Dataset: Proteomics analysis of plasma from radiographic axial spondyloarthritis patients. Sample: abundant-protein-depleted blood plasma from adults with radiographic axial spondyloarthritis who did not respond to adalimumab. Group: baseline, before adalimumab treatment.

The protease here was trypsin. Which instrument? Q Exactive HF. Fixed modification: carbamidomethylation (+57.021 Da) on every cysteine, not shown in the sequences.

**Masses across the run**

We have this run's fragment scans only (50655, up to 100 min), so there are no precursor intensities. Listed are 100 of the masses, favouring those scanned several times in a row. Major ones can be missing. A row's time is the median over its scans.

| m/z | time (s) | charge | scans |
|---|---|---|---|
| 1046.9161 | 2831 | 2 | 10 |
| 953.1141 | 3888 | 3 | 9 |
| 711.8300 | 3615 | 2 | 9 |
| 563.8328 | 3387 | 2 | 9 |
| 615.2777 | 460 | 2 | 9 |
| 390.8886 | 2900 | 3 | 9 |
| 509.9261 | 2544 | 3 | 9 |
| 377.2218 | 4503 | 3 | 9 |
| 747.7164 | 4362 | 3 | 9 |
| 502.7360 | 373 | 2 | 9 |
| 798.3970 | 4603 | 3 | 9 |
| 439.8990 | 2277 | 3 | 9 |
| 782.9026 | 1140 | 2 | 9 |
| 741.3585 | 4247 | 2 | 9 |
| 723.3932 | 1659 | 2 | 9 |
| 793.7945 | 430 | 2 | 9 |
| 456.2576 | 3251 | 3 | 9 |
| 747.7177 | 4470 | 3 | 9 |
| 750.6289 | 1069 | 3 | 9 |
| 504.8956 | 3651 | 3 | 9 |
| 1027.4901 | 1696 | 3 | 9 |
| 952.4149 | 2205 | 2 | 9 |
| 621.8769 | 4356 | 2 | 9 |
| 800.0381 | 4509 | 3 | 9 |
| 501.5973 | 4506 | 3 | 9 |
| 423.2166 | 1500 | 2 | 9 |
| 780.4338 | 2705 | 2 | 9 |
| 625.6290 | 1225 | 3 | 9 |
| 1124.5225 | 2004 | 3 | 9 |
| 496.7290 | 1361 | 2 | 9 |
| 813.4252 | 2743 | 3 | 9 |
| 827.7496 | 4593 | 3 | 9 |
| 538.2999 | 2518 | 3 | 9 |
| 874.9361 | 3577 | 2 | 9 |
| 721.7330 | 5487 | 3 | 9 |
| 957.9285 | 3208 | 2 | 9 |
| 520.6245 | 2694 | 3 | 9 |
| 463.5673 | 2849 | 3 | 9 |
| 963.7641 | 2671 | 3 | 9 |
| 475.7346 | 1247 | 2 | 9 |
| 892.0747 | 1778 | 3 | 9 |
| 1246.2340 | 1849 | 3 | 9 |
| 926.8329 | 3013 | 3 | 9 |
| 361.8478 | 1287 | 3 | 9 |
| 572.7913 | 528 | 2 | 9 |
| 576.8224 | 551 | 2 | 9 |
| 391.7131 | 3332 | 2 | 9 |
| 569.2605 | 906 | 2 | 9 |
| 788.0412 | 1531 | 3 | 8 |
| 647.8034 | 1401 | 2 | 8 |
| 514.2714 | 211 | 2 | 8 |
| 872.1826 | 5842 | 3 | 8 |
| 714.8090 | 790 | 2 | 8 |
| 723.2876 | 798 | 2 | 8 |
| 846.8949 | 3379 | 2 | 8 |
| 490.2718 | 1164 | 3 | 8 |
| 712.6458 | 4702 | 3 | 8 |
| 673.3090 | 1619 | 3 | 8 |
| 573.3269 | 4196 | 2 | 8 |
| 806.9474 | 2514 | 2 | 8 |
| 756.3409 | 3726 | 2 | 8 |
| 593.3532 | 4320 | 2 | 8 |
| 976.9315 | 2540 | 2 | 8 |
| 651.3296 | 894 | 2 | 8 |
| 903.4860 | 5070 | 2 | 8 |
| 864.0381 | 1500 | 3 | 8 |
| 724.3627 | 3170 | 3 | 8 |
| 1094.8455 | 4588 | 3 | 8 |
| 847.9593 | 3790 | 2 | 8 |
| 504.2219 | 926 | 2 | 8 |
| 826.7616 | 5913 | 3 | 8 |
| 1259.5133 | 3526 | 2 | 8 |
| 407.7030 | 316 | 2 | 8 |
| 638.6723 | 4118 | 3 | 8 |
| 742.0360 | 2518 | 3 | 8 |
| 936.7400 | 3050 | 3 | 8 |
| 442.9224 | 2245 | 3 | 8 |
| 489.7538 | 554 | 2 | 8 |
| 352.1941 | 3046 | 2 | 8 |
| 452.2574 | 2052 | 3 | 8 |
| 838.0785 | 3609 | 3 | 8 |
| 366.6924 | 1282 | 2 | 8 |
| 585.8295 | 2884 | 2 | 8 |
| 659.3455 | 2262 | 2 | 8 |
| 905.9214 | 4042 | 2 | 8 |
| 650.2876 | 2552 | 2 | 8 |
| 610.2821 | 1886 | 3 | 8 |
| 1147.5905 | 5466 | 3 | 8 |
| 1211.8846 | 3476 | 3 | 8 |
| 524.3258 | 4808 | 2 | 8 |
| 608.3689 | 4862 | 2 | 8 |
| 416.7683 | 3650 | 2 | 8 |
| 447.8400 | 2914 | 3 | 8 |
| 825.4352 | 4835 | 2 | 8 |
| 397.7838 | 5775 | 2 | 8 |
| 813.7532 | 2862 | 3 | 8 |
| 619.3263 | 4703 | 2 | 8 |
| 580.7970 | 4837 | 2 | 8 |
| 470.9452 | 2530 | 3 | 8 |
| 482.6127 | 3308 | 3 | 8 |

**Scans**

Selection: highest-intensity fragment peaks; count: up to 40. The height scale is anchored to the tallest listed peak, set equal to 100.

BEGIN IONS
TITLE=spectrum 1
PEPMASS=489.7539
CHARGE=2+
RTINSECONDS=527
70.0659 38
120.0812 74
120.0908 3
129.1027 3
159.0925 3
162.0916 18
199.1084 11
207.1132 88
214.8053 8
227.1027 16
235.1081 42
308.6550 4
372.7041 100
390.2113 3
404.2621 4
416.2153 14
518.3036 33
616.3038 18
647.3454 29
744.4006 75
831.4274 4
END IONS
Fragment annotation: y3 404.2621, y4 518.3036, y5 647.3454, y6 744.4006, y6^2 372.7041, y7 831.4274, y7^2 416.2153, b2 235.1081, y1-H2O 129.1027, a2 207.1132, internal PE-CO 199.1084, internal PE 227.1027, imm. P 70.0659, imm. F 120.0812
Possible peptides:
- FSPENTRK | 99%
Protein: Antithrombin-III (SERPINC1, P01008)

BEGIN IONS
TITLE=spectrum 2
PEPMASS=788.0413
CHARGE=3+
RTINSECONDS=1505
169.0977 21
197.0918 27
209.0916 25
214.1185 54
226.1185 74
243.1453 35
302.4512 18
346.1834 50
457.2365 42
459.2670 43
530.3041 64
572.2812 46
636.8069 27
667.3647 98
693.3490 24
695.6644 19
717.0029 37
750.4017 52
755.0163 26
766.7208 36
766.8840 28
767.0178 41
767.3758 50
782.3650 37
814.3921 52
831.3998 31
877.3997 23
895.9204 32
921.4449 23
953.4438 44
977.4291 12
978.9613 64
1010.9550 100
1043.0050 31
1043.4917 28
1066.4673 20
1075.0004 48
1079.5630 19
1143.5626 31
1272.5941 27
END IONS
Fragment annotation: y3 346.1834, y4 459.2670, y5 530.3041, y6 667.3647, y7 814.3921, y10 1143.5626, y10^2 572.2812, y11 1272.5941, y11^2 636.8069, y12^2 693.3490, y13^2 766.8840, y14^2 831.3998, y15^2 895.9204, y16^2 953.4438, y17^2 1010.9550, y18^2 1075.0004, y18^3 717.0029, y19^3 755.0163, b2 214.1185, b4 457.2365, b8 977.4291, y7-CH4SO 750.4017, y10-CH4SO 1079.5630, y16-CH4SO^2 921.4449, y18-CH4SO^2 1043.0050, b2-NH3 197.0918, precursor-NH3^3 782.3650, internal NK 243.1453
Possible peptides:
- VNKDDEEFIESNKM(+15.99)HAINGR | 99%
Protein: Ceruloplasmin (CP, P00450)

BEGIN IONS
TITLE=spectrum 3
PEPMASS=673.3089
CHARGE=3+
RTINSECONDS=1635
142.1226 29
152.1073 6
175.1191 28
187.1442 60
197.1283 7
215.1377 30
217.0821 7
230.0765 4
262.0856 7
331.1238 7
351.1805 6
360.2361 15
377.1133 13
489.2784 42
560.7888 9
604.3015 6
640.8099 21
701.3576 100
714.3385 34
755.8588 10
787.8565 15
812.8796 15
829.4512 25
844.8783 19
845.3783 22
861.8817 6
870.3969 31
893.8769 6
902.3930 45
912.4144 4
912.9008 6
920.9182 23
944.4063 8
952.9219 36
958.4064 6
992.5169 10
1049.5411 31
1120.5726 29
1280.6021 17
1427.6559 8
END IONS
Fragment annotation: y1 175.1191, y3 360.2361, y4 489.2784, y5 604.3015, y6 701.3576, y6^2 351.1805, y7 829.4512, y8 992.5169, y9 1049.5411, y10 1120.5726, y10^2 560.7888, y11 1280.6021, y11^2 640.8099, y12 1427.6559, y12^2 714.3385, y13^2 787.8565, y14^2 844.8783, y15^2 902.3930, y16^2 952.9219, b2 215.1377, y13-CH4SO^2 755.8588, y14-CH4SO^2 812.8796, y15-CH4SO^2 870.3969, y15-NH3^2 893.8769, y16-CH4SO^2 920.9182, y16-NH3^2 944.4063, b2-H2O 197.1283, a2 187.1442, internal TD 217.0821, internal DN 230.0765, internal NM(+15.99) 262.0856, internal TDN 331.1238, internal DNM(+15.99) 377.1133, y14^2 M+1 845.3783
Possible peptides:
- ITDNM(+15.99)FCAGYKPDEGKR | 99%
Protein: Prothrombin (F2, P00734)

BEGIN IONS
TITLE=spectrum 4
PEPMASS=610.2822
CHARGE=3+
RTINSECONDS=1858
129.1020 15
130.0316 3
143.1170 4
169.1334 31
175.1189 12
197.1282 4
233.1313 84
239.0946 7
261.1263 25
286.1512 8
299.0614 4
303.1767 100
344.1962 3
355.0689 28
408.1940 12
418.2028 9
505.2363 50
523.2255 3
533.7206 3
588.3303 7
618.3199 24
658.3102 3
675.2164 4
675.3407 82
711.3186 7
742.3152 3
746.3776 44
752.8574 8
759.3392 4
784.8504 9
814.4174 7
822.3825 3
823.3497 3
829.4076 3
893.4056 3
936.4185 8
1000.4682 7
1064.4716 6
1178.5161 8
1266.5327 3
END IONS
Fragment annotation: y1 175.1189, y2 303.1767, y3 418.2028, y4 505.2363, y5 618.3199, y6 675.3407, y7 746.3776, y8 893.4056, y10 1064.4716, y11 1178.5161, y13^2 711.3186, y14^2 784.8504, b2 261.1263, b3 408.1940, b4 523.2255, b7 822.3825, b8 936.4185, y2-NH3 286.1512, y6-NH3 658.3102, y14-CH4SO^2 752.8574, b2-CH4SO 197.1282, b3-CH4SO 344.1962, b9-NH3^2 533.7206, a2 233.1313
Possible peptides:
- M(+15.99)LFDKNGNM(+15.99)AGISDQR | 99%
Protein: Heparin cofactor 2 (SERPIND1, P05546)

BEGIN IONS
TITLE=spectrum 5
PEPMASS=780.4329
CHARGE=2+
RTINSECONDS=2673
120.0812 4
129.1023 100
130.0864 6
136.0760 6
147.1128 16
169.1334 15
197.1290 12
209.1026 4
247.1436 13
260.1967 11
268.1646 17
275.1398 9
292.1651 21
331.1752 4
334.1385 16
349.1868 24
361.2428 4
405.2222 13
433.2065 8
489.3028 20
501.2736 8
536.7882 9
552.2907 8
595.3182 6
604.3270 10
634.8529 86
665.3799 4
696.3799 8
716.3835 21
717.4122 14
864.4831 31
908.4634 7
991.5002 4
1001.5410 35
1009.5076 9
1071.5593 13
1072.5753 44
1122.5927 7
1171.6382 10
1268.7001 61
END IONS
Fragment annotation: y1 147.1128, y2 260.1967, y3 361.2428, y4 489.3028, y5 604.3270, y6 717.4122, y7 864.4831, y8 1001.5410, y8^2 501.2736, y9 1072.5753, y9^2 536.7882, y10 1171.6382, y11 1268.7001, y11^2 634.8529, y12^2 716.3835, b2 292.1651, b6 696.3799, b9 1071.5593, y1-H2O 129.1023, y1-NH3 130.0864, b2-NH3 275.1398, internal PV-CO 169.1334, internal PV 197.1290, internal AH 209.1026, internal PVA 268.1646, internal PVAH 405.2222, internal PVAHF 552.2907, internal PVAHFI 665.3799, imm. F 120.0812, imm. Y 136.0760
Possible peptides:
- KYPVAHFIDQTLK | 99%
Protein: Plasma protease C1 inhibitor (SERPING1, P05155)

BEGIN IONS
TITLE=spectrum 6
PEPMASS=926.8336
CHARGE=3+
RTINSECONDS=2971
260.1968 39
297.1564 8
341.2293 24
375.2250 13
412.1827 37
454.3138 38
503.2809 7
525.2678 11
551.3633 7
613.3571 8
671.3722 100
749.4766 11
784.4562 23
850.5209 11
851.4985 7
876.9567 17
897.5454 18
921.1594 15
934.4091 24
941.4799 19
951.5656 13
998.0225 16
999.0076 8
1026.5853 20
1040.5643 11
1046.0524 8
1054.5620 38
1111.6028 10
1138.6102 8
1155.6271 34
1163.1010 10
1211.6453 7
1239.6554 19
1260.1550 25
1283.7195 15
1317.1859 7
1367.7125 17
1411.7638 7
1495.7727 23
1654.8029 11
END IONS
Fragment annotation: y2 260.1968, y3 375.2250, y4 503.2809, y6 671.3722, y7 784.4562, y8 897.5454, y9 1026.5853, y10 1155.6271, y11 1283.7195, y12 1411.7638, y20^2 1163.1010, b3 341.2293, b4 454.3138, b5 551.3633, b7 749.4766, b8 850.5209, b9 951.5656, b10 1111.6028, b11 1239.6554, b12 1367.7125, b13 1495.7727, b15^2 876.9567, b16^2 941.4799, b17^2 998.0225, b18^2 1054.5620, b20^2 1138.6102, b22^2 1260.1550, b18-NH3^2 1046.0524, precursor-NH3^3 921.1594, internal PAQ 297.1564, internal PAQD 412.1827, internal PAQDI 525.2678
Possible peptides:
- ALRLPPTTTCQQQKEELLPAQDIK | 99%
Protein: Complement factor B (CFB, P00751)

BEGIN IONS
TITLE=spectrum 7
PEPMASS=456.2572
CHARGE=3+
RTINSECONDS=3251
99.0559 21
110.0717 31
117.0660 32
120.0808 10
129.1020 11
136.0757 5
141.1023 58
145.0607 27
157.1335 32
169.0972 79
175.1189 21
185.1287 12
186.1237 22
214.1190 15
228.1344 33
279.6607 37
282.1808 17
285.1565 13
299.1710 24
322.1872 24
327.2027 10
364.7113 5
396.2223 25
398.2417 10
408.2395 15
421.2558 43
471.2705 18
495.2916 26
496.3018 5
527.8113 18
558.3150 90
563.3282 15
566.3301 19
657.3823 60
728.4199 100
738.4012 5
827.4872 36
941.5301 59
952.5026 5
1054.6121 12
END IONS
Fragment annotation: y1 175.1189, y2 322.1872, y3 421.2558, y4 558.3150, y4^2 279.6607, y5 657.3823, y6 728.4199, y6^2 364.7113, y7 827.4872, y8 941.5301, y8^2 471.2705, y9 1054.6121, y9^2 527.8113, y10^2 563.3282, y11^3 408.2395, b2 145.0607, a2 117.0660, a3 214.1190, internal PA-CO 141.1023, internal AI-CO 157.1335, internal PA 169.0972, internal AI 185.1287, internal IN 228.1344, internal PAI 282.1808, internal NVA 285.1565, internal AIN 299.1710, internal INV 327.2027, internal PAIN 396.2223, internal AINV 398.2417, internal PAINV 495.2916, internal PAINVA 566.3301, imm. H 110.0717, imm. F 120.0808
Possible peptides:
- GSPAINVAVHVFR | 99%
Protein: Transthyretin (TTR, P02766)

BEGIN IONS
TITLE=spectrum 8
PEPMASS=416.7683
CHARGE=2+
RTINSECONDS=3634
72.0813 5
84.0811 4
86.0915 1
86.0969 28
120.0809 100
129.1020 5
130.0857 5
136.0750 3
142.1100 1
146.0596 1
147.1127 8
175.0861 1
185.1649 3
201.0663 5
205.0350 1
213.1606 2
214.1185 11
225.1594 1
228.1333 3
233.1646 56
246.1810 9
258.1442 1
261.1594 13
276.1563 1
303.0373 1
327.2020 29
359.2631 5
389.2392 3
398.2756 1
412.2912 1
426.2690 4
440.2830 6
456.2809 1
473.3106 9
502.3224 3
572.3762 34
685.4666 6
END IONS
Fragment annotation: y1 147.1127, y2 246.1810, y3 359.2631, y4 473.3106, y5 572.3762, y6 685.4666, b2 261.1594, y1-H2O 129.1020, y1-NH3 130.0857, y4-NH3 456.2809, a2 233.1646, internal LV-CO 185.1649, internal LV 213.1606, internal VN 214.1185, internal NL 228.1333, internal LVN 327.2020, internal VNLV 426.2690, internal LVNL 440.2830, imm. V 72.0813, imm. K-NH3 84.0811, imm. L/I 86.0969, imm. F 120.0809
Possible peptides:
- FLVNLVK | 99%
Protein: Afamin (AFM, P43652)

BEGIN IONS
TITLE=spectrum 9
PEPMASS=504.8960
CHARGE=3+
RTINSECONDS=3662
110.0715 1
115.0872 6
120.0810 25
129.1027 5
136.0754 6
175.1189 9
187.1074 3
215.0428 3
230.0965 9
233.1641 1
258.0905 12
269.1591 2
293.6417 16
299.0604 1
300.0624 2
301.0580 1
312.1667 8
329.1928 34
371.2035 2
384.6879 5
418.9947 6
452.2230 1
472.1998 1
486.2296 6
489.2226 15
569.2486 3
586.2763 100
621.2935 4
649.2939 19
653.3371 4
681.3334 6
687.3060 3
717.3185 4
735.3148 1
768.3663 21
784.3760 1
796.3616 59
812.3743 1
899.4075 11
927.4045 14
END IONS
Fragment annotation: y1 175.1189, y3 329.1928, y4 489.2226, y5 586.2763, y5^2 293.6417, y6 717.3185, b3 371.2035, b4 486.2296, b5 649.2939, b6 796.3616, b7 927.4045, y3-NH3 312.1667, y4-NH3 472.1998, y5-NH3 569.2486, a2 187.1074, a6 768.3663, a7 899.4075, internal PC-CO 230.0965, internal PC 258.0905, imm. F 120.0810, imm. Y 136.0754
Possible peptides:
- DVRDYFMPCPGR | 99%
Protein: Hemopexin (HPX, P02790)

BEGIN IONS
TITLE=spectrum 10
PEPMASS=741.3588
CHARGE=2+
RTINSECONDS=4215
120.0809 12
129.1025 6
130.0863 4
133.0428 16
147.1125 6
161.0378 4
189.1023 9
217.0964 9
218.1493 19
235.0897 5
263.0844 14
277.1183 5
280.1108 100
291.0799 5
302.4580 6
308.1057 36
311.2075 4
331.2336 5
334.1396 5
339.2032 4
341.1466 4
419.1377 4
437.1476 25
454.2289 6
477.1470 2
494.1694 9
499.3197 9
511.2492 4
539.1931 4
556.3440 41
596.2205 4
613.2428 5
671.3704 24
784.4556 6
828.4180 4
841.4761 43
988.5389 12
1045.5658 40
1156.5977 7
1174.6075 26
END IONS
Fragment annotation: y1 147.1125, y2 218.1493, y3 331.2336, y5 499.3197, y6 556.3440, y7 671.3704, y8 784.4556, y9 841.4761, y10 988.5389, y11 1045.5658, y12 1174.6075, b2 308.1057, b3 437.1476, b4 494.1694, y1-H2O 129.1025, y1-NH3 130.0863, y12-H2O 1156.5977, b3-H2O 419.1377, a1 133.0428, a2 280.1108, internal FE 277.1183, internal FEG 334.1396, internal GPAI 339.2032, internal DGPA 341.1466, imm. F 120.0809
Possible peptides:
- CFEGFGIDGPAIAK | 99%
Protein: Complement factor H (CFH, P08603)

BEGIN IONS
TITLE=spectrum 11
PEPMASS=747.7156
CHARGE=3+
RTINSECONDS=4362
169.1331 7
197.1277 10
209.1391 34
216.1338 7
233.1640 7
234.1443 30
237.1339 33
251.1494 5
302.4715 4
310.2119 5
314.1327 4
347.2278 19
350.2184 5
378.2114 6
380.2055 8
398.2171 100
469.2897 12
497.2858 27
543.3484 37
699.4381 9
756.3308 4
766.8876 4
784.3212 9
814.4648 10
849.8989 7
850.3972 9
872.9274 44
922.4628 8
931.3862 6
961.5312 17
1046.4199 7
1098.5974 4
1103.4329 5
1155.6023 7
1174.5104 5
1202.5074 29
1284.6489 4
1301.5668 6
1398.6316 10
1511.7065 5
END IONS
Fragment annotation: y2 234.1443, y3 347.2278, y5 543.3484, y7 699.4381, y7^2 350.2184, y8 814.4648, y9 961.5312, y10 1098.5974, y11 1155.6023, y12 1284.6489, y14^2 766.8876, y16^2 872.9274, y17^2 922.4628, b3 398.2171, b4 497.2858, b15^2 849.8989, y2-H2O 216.1338, b3-H2O 380.2055, a2 233.1640, a4 469.2897, internal VP-CO 169.1331, internal VP 197.1277, internal HV-CO 209.1391, internal HV 237.1339, internal LH 251.1494, internal PVI 310.2119, internal PDT 314.1327, b15^2 M+1 850.3972
Possible peptides:
- FLHVPDTFEGHFDGVPVISK | 99%
Protein: Inter-alpha-trypsin inhibitor heavy chain H2 (ITIH2, P19823)

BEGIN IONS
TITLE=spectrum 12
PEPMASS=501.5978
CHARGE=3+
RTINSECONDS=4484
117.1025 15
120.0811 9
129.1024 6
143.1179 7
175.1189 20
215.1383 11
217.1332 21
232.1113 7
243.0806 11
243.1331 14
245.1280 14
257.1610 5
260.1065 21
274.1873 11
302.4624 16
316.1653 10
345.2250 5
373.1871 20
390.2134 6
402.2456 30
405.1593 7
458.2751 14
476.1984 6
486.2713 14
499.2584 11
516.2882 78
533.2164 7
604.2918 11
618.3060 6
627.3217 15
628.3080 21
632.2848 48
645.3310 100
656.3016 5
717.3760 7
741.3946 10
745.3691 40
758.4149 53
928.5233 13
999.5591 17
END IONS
Fragment annotation: y1 175.1189, y2 274.1873, y3 345.2250, y4 402.2456, y5 516.2882, y6 645.3310, y7 758.4149, y9 928.5233, y10 999.5591, b2 260.1065, b6 632.2848, b7 745.3691, y2-NH3 257.1610, y5-NH3 499.2584, y6-H2O 627.3217, y6-NH3 628.3080, y7-NH3 741.3946, a2 232.1113, a6 604.2918, a7 717.3760, internal LE-CO 215.1383, internal PF-CO 217.1332, internal LE 243.1331, internal PF 245.1280, internal PFA 316.1653, internal PFAG 373.1871, internal CPF 405.1593, internal CPFA 476.1984, internal PFAGI 486.2713, imm. F 120.0811
Possible peptides:
- VCPFAGILENGAVR | 99%
Protein: Beta-2-glycoprotein 1 (APOH, P02749)

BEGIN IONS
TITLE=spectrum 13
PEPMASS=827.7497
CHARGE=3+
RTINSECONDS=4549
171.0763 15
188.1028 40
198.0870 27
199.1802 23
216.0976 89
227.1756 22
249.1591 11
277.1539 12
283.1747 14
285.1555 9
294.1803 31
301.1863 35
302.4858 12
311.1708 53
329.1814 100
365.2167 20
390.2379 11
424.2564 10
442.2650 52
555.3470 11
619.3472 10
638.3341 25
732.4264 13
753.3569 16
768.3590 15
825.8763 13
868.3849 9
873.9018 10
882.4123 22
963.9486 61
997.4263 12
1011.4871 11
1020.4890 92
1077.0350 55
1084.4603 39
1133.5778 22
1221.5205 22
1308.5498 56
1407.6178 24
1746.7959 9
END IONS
Fragment annotation: y2 294.1803, y3 365.2167, y5 638.3341, y6 753.3569, y7 868.3849, y8 997.4263, y9 1084.4603, y10 1221.5205, y11 1308.5498, y12 1407.6178, y13^2 768.3590, y14^2 825.8763, y15^2 882.4123, y16^2 963.9486, y17^2 1020.4890, y18^2 1077.0350, y19^2 1133.5778, b2 216.0976, b3 329.1814, b4 442.2650, b5 555.3470, y2-NH3 277.1539, y15-NH3 1746.7959, y15-NH3^2 873.9018, y17-H2O^2 1011.4871, b2-H2O 198.0870, b3-H2O 311.1708, b4-H2O 424.2564, a2 188.1028, a3 301.1863, internal LI-CO 199.1802, internal LI 227.1756, internal IIY 390.2379
Possible peptides:
- NTLIIYLDKVSHSEDDCLAFK | 99%
Protein: Complement C3 (C3, P01024)

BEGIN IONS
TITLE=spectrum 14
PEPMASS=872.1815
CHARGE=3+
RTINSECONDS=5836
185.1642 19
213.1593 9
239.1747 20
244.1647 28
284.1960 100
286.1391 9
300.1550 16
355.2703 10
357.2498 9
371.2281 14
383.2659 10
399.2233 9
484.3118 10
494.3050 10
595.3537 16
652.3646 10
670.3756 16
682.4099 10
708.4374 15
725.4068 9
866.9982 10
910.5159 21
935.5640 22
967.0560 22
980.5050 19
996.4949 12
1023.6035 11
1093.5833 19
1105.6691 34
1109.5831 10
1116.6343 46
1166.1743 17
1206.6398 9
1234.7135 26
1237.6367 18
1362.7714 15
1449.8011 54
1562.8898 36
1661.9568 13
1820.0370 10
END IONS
Fragment annotation: y2 244.1647, y3 357.2498, y4 494.3050, y5 595.3537, y6 708.4374, y8 935.5640, y10 1105.6691, y11 1234.7135, y12 1362.7714, y13 1449.8011, y13^2 725.4068, y14 1562.8898, y15 1661.9568, y16^2 866.9982, y17 1820.0370, y17^2 910.5159, y18^2 967.0560, y19^2 1023.6035, y21^2 1116.6343, y22^2 1166.1743, b3 284.1960, b4 383.2659, b7 682.4099, a4 355.2703, internal LV-CO 185.1642, internal LV 213.1593, internal VGE 286.1391, internal GEI 300.1550, internal LSAV 371.2281, internal LVGE 399.2233
Possible peptides:
- GLLVGEILSAVLSQEGINILTHLPK | 99%
Protein: Complement C5 (C5, P01031)
Probable co-eluting peptide: LHLETDSLALVALGALDTALYAAGSK/3 at m/z 871.81, with b9 980.5050, y10 996.4949, b10 1093.5833, y11 1109.5831, y13 1237.6367

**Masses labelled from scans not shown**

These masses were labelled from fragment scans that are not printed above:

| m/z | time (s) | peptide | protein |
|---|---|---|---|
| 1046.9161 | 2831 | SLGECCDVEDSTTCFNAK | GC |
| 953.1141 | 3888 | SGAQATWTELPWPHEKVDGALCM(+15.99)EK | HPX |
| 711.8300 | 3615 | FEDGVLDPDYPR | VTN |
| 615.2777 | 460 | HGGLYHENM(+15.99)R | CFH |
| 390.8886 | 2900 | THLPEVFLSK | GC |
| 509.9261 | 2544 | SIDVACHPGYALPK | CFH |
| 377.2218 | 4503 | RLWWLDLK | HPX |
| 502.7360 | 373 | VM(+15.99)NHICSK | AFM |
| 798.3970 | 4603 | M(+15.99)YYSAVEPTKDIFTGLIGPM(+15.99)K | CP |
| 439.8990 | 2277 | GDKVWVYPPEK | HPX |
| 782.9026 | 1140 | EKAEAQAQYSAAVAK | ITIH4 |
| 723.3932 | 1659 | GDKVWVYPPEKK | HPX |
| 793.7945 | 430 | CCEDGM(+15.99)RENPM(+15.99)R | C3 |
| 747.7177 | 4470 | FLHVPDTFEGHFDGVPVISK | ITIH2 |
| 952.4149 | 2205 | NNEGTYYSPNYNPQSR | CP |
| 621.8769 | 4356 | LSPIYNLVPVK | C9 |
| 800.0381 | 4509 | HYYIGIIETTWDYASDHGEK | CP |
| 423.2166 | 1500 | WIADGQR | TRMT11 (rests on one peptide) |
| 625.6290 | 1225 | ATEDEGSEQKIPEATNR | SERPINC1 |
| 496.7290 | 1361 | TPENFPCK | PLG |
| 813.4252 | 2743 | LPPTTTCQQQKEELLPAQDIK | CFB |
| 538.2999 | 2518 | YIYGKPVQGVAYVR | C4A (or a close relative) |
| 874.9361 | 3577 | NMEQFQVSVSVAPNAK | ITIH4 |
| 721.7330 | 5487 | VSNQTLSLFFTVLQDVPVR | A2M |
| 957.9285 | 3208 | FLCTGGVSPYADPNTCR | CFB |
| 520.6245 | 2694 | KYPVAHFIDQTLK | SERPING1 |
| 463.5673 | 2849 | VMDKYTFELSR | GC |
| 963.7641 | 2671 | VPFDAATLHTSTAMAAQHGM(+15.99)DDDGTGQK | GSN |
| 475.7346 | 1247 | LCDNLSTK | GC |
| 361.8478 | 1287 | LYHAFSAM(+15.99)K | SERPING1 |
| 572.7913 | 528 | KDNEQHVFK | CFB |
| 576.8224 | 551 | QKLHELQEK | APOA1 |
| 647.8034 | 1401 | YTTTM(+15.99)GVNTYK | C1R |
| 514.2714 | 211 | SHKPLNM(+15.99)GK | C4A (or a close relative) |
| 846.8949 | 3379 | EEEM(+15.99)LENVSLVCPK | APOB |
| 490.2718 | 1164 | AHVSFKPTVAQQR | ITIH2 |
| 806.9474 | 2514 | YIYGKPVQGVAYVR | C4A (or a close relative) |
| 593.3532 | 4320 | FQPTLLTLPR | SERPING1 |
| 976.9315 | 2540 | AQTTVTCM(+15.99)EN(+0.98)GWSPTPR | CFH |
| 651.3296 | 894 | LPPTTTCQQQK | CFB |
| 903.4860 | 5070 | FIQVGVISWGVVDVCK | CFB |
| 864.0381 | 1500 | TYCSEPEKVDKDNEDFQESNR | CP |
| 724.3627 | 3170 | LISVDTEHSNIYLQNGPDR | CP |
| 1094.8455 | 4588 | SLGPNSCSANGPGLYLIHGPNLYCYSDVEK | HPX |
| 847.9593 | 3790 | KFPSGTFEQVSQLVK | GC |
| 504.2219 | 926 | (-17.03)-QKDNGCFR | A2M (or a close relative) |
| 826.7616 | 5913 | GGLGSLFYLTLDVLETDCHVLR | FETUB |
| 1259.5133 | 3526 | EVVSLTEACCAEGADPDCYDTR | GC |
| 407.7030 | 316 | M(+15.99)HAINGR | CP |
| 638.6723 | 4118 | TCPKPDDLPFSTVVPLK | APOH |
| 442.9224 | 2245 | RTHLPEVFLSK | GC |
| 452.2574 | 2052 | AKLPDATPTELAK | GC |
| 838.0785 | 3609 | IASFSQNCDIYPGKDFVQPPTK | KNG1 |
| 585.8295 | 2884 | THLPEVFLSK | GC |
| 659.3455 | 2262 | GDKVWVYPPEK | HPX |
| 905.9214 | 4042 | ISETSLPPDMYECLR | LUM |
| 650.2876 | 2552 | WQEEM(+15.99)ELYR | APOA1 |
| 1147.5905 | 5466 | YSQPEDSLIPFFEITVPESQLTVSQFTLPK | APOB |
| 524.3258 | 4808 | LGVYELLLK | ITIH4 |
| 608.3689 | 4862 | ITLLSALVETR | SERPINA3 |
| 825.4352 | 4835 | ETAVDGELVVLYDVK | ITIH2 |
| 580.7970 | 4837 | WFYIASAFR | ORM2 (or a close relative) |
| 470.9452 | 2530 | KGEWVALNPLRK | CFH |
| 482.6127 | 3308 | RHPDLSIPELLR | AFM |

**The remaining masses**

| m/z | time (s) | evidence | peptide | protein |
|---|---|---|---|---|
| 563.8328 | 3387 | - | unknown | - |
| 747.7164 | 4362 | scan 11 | FLHVPDTFEGHFDGVPVISK | ITIH2 |
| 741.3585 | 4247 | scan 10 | CFEGFGIDGPAIAK | CFH |
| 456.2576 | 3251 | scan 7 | GSPAINVAVHVFR | TTR |
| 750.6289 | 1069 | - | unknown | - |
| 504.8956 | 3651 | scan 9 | DVRDYFMPCPGR | HPX |
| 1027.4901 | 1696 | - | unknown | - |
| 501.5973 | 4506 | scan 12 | VCPFAGILENGAVR | APOH |
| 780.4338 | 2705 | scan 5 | KYPVAHFIDQTLK | SERPING1 |
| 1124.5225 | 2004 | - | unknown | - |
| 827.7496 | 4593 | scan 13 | NTLIIYLDKVSHSEDDCLAFK | C3 |
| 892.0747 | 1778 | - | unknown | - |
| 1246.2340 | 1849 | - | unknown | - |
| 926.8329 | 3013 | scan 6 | ALRLPPTTTCQQQKEELLPAQDIK | CFB |
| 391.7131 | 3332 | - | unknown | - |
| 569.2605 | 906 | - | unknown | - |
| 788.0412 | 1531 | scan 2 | VNKDDEEFIESNKM(+15.99)HAINGR | CP |
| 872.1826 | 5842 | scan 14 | GLLVGEILSAVLSQEGINILTHLPK | C5 |
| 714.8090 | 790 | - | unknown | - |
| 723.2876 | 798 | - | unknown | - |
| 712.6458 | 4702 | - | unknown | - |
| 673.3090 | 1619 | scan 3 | ITDNM(+15.99)FCAGYKPDEGKR | F2 |
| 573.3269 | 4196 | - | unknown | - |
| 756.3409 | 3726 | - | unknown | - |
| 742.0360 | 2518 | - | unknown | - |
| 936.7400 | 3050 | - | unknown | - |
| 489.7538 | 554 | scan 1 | FSPENTRK | SERPINC1 |
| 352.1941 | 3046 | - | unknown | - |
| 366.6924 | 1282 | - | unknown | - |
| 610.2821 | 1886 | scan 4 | M(+15.99)LFDKNGNM(+15.99)AGISDQR | SERPIND1 |
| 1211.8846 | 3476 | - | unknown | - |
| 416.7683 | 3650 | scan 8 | FLVNLVK | AFM |
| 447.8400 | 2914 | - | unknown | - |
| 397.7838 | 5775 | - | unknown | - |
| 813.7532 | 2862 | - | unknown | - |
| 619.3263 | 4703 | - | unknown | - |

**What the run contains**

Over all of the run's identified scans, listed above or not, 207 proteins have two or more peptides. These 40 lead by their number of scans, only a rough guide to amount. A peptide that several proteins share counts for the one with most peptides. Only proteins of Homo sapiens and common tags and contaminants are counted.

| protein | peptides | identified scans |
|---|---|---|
| Alpha-2-macroglobulin (A2M, P01023) | 225 | 1199 |
| Complement C3 (C3, P01024) | 221 | 1176 |
| Complement factor H (CFH, P08603) | 108 | 989 |
| Hemopexin (HPX, P02790) | 61 | 856 |
| Complement C4-A (C4A, P0C0L4) | 123 | 797 |
| Ceruloplasmin (CP, P00450) | 110 | 745 |
| Apolipoprotein B-100 (APOB, P04114) | 249 | 738 |
| Vitamin D-binding protein (GC, P02774) | 71 | 664 |
| Inter-alpha-trypsin inhibitor heavy chain H2 (ITIH2, P19823) | 54 | 471 |
| Plasminogen (PLG, P00747) | 75 | 441 |
| Inter-alpha-trypsin inhibitor heavy chain H4 (ITIH4, Q14624) | 61 | 409 |
| Complement factor B (CFB, P00751) | 69 | 405 |
| Apolipoprotein A-I (APOA1, P02647) | 49 | 399 |
| Inter-alpha-trypsin inhibitor heavy chain H1 (ITIH1, P19827) | 52 | 367 |
| Plasma protease C1 inhibitor (SERPING1, P05155) | 33 | 329 |
| Alpha-1-antichymotrypsin (SERPINA3, P01011) | 36 | 320 |
| Complement C5 (C5, P01031) | 84 | 294 |
| Beta-2-glycoprotein 1 (APOH, P02749) | 38 | 288 |
| Antithrombin-III (SERPINC1, P01008) | 38 | 286 |
| Afamin (AFM, P43652) | 58 | 254 |
| Fibronectin (FN1, P02751) | 93 | 251 |
| Kininogen-1 (KNG1, P01042) | 40 | 203 |
| Gelsolin (GSN, P06396) | 48 | 200 |
| Vitronectin (VTN, P04004) | 25 | 191 |
| Histidine-rich glycoprotein (HRG, P04196) | 36 | 177 |
| Prothrombin (F2, P00734) | 37 | 174 |
| Complement C1r subcomponent (C1R, P00736) | 44 | 154 |
| Alpha-1B-glycoprotein (A1BG, P04217) | 29 | 152 |
| Plasma kallikrein (KLKB1, P03952) | 44 | 143 |
| Complement C1s subcomponent (C1S, P09871) | 40 | 142 |
| Complement component C9 (C9, P02748) | 37 | 135 |
| Complement component C6 (C6, P13671) | 45 | 130 |
| Heparin cofactor 2 (SERPIND1, P05546) | 28 | 125 |
| Complement factor I (CFI, P05156) | 36 | 112 |
| Complement component C8 beta chain (C8B, P07358) | 30 | 111 |
| Serotransferrin (TF, P02787) | 52 | 108 |
| Apolipoprotein A-IV (APOA4, P06727) | 38 | 107 |
| Thrombospondin-1 (THBS1, P07996) | 44 | 103 |
| C4b-binding protein alpha chain (C4BPA, P04003) | 31 | 103 |
| Complement component C7 (C7, P10643) | 37 | 102 |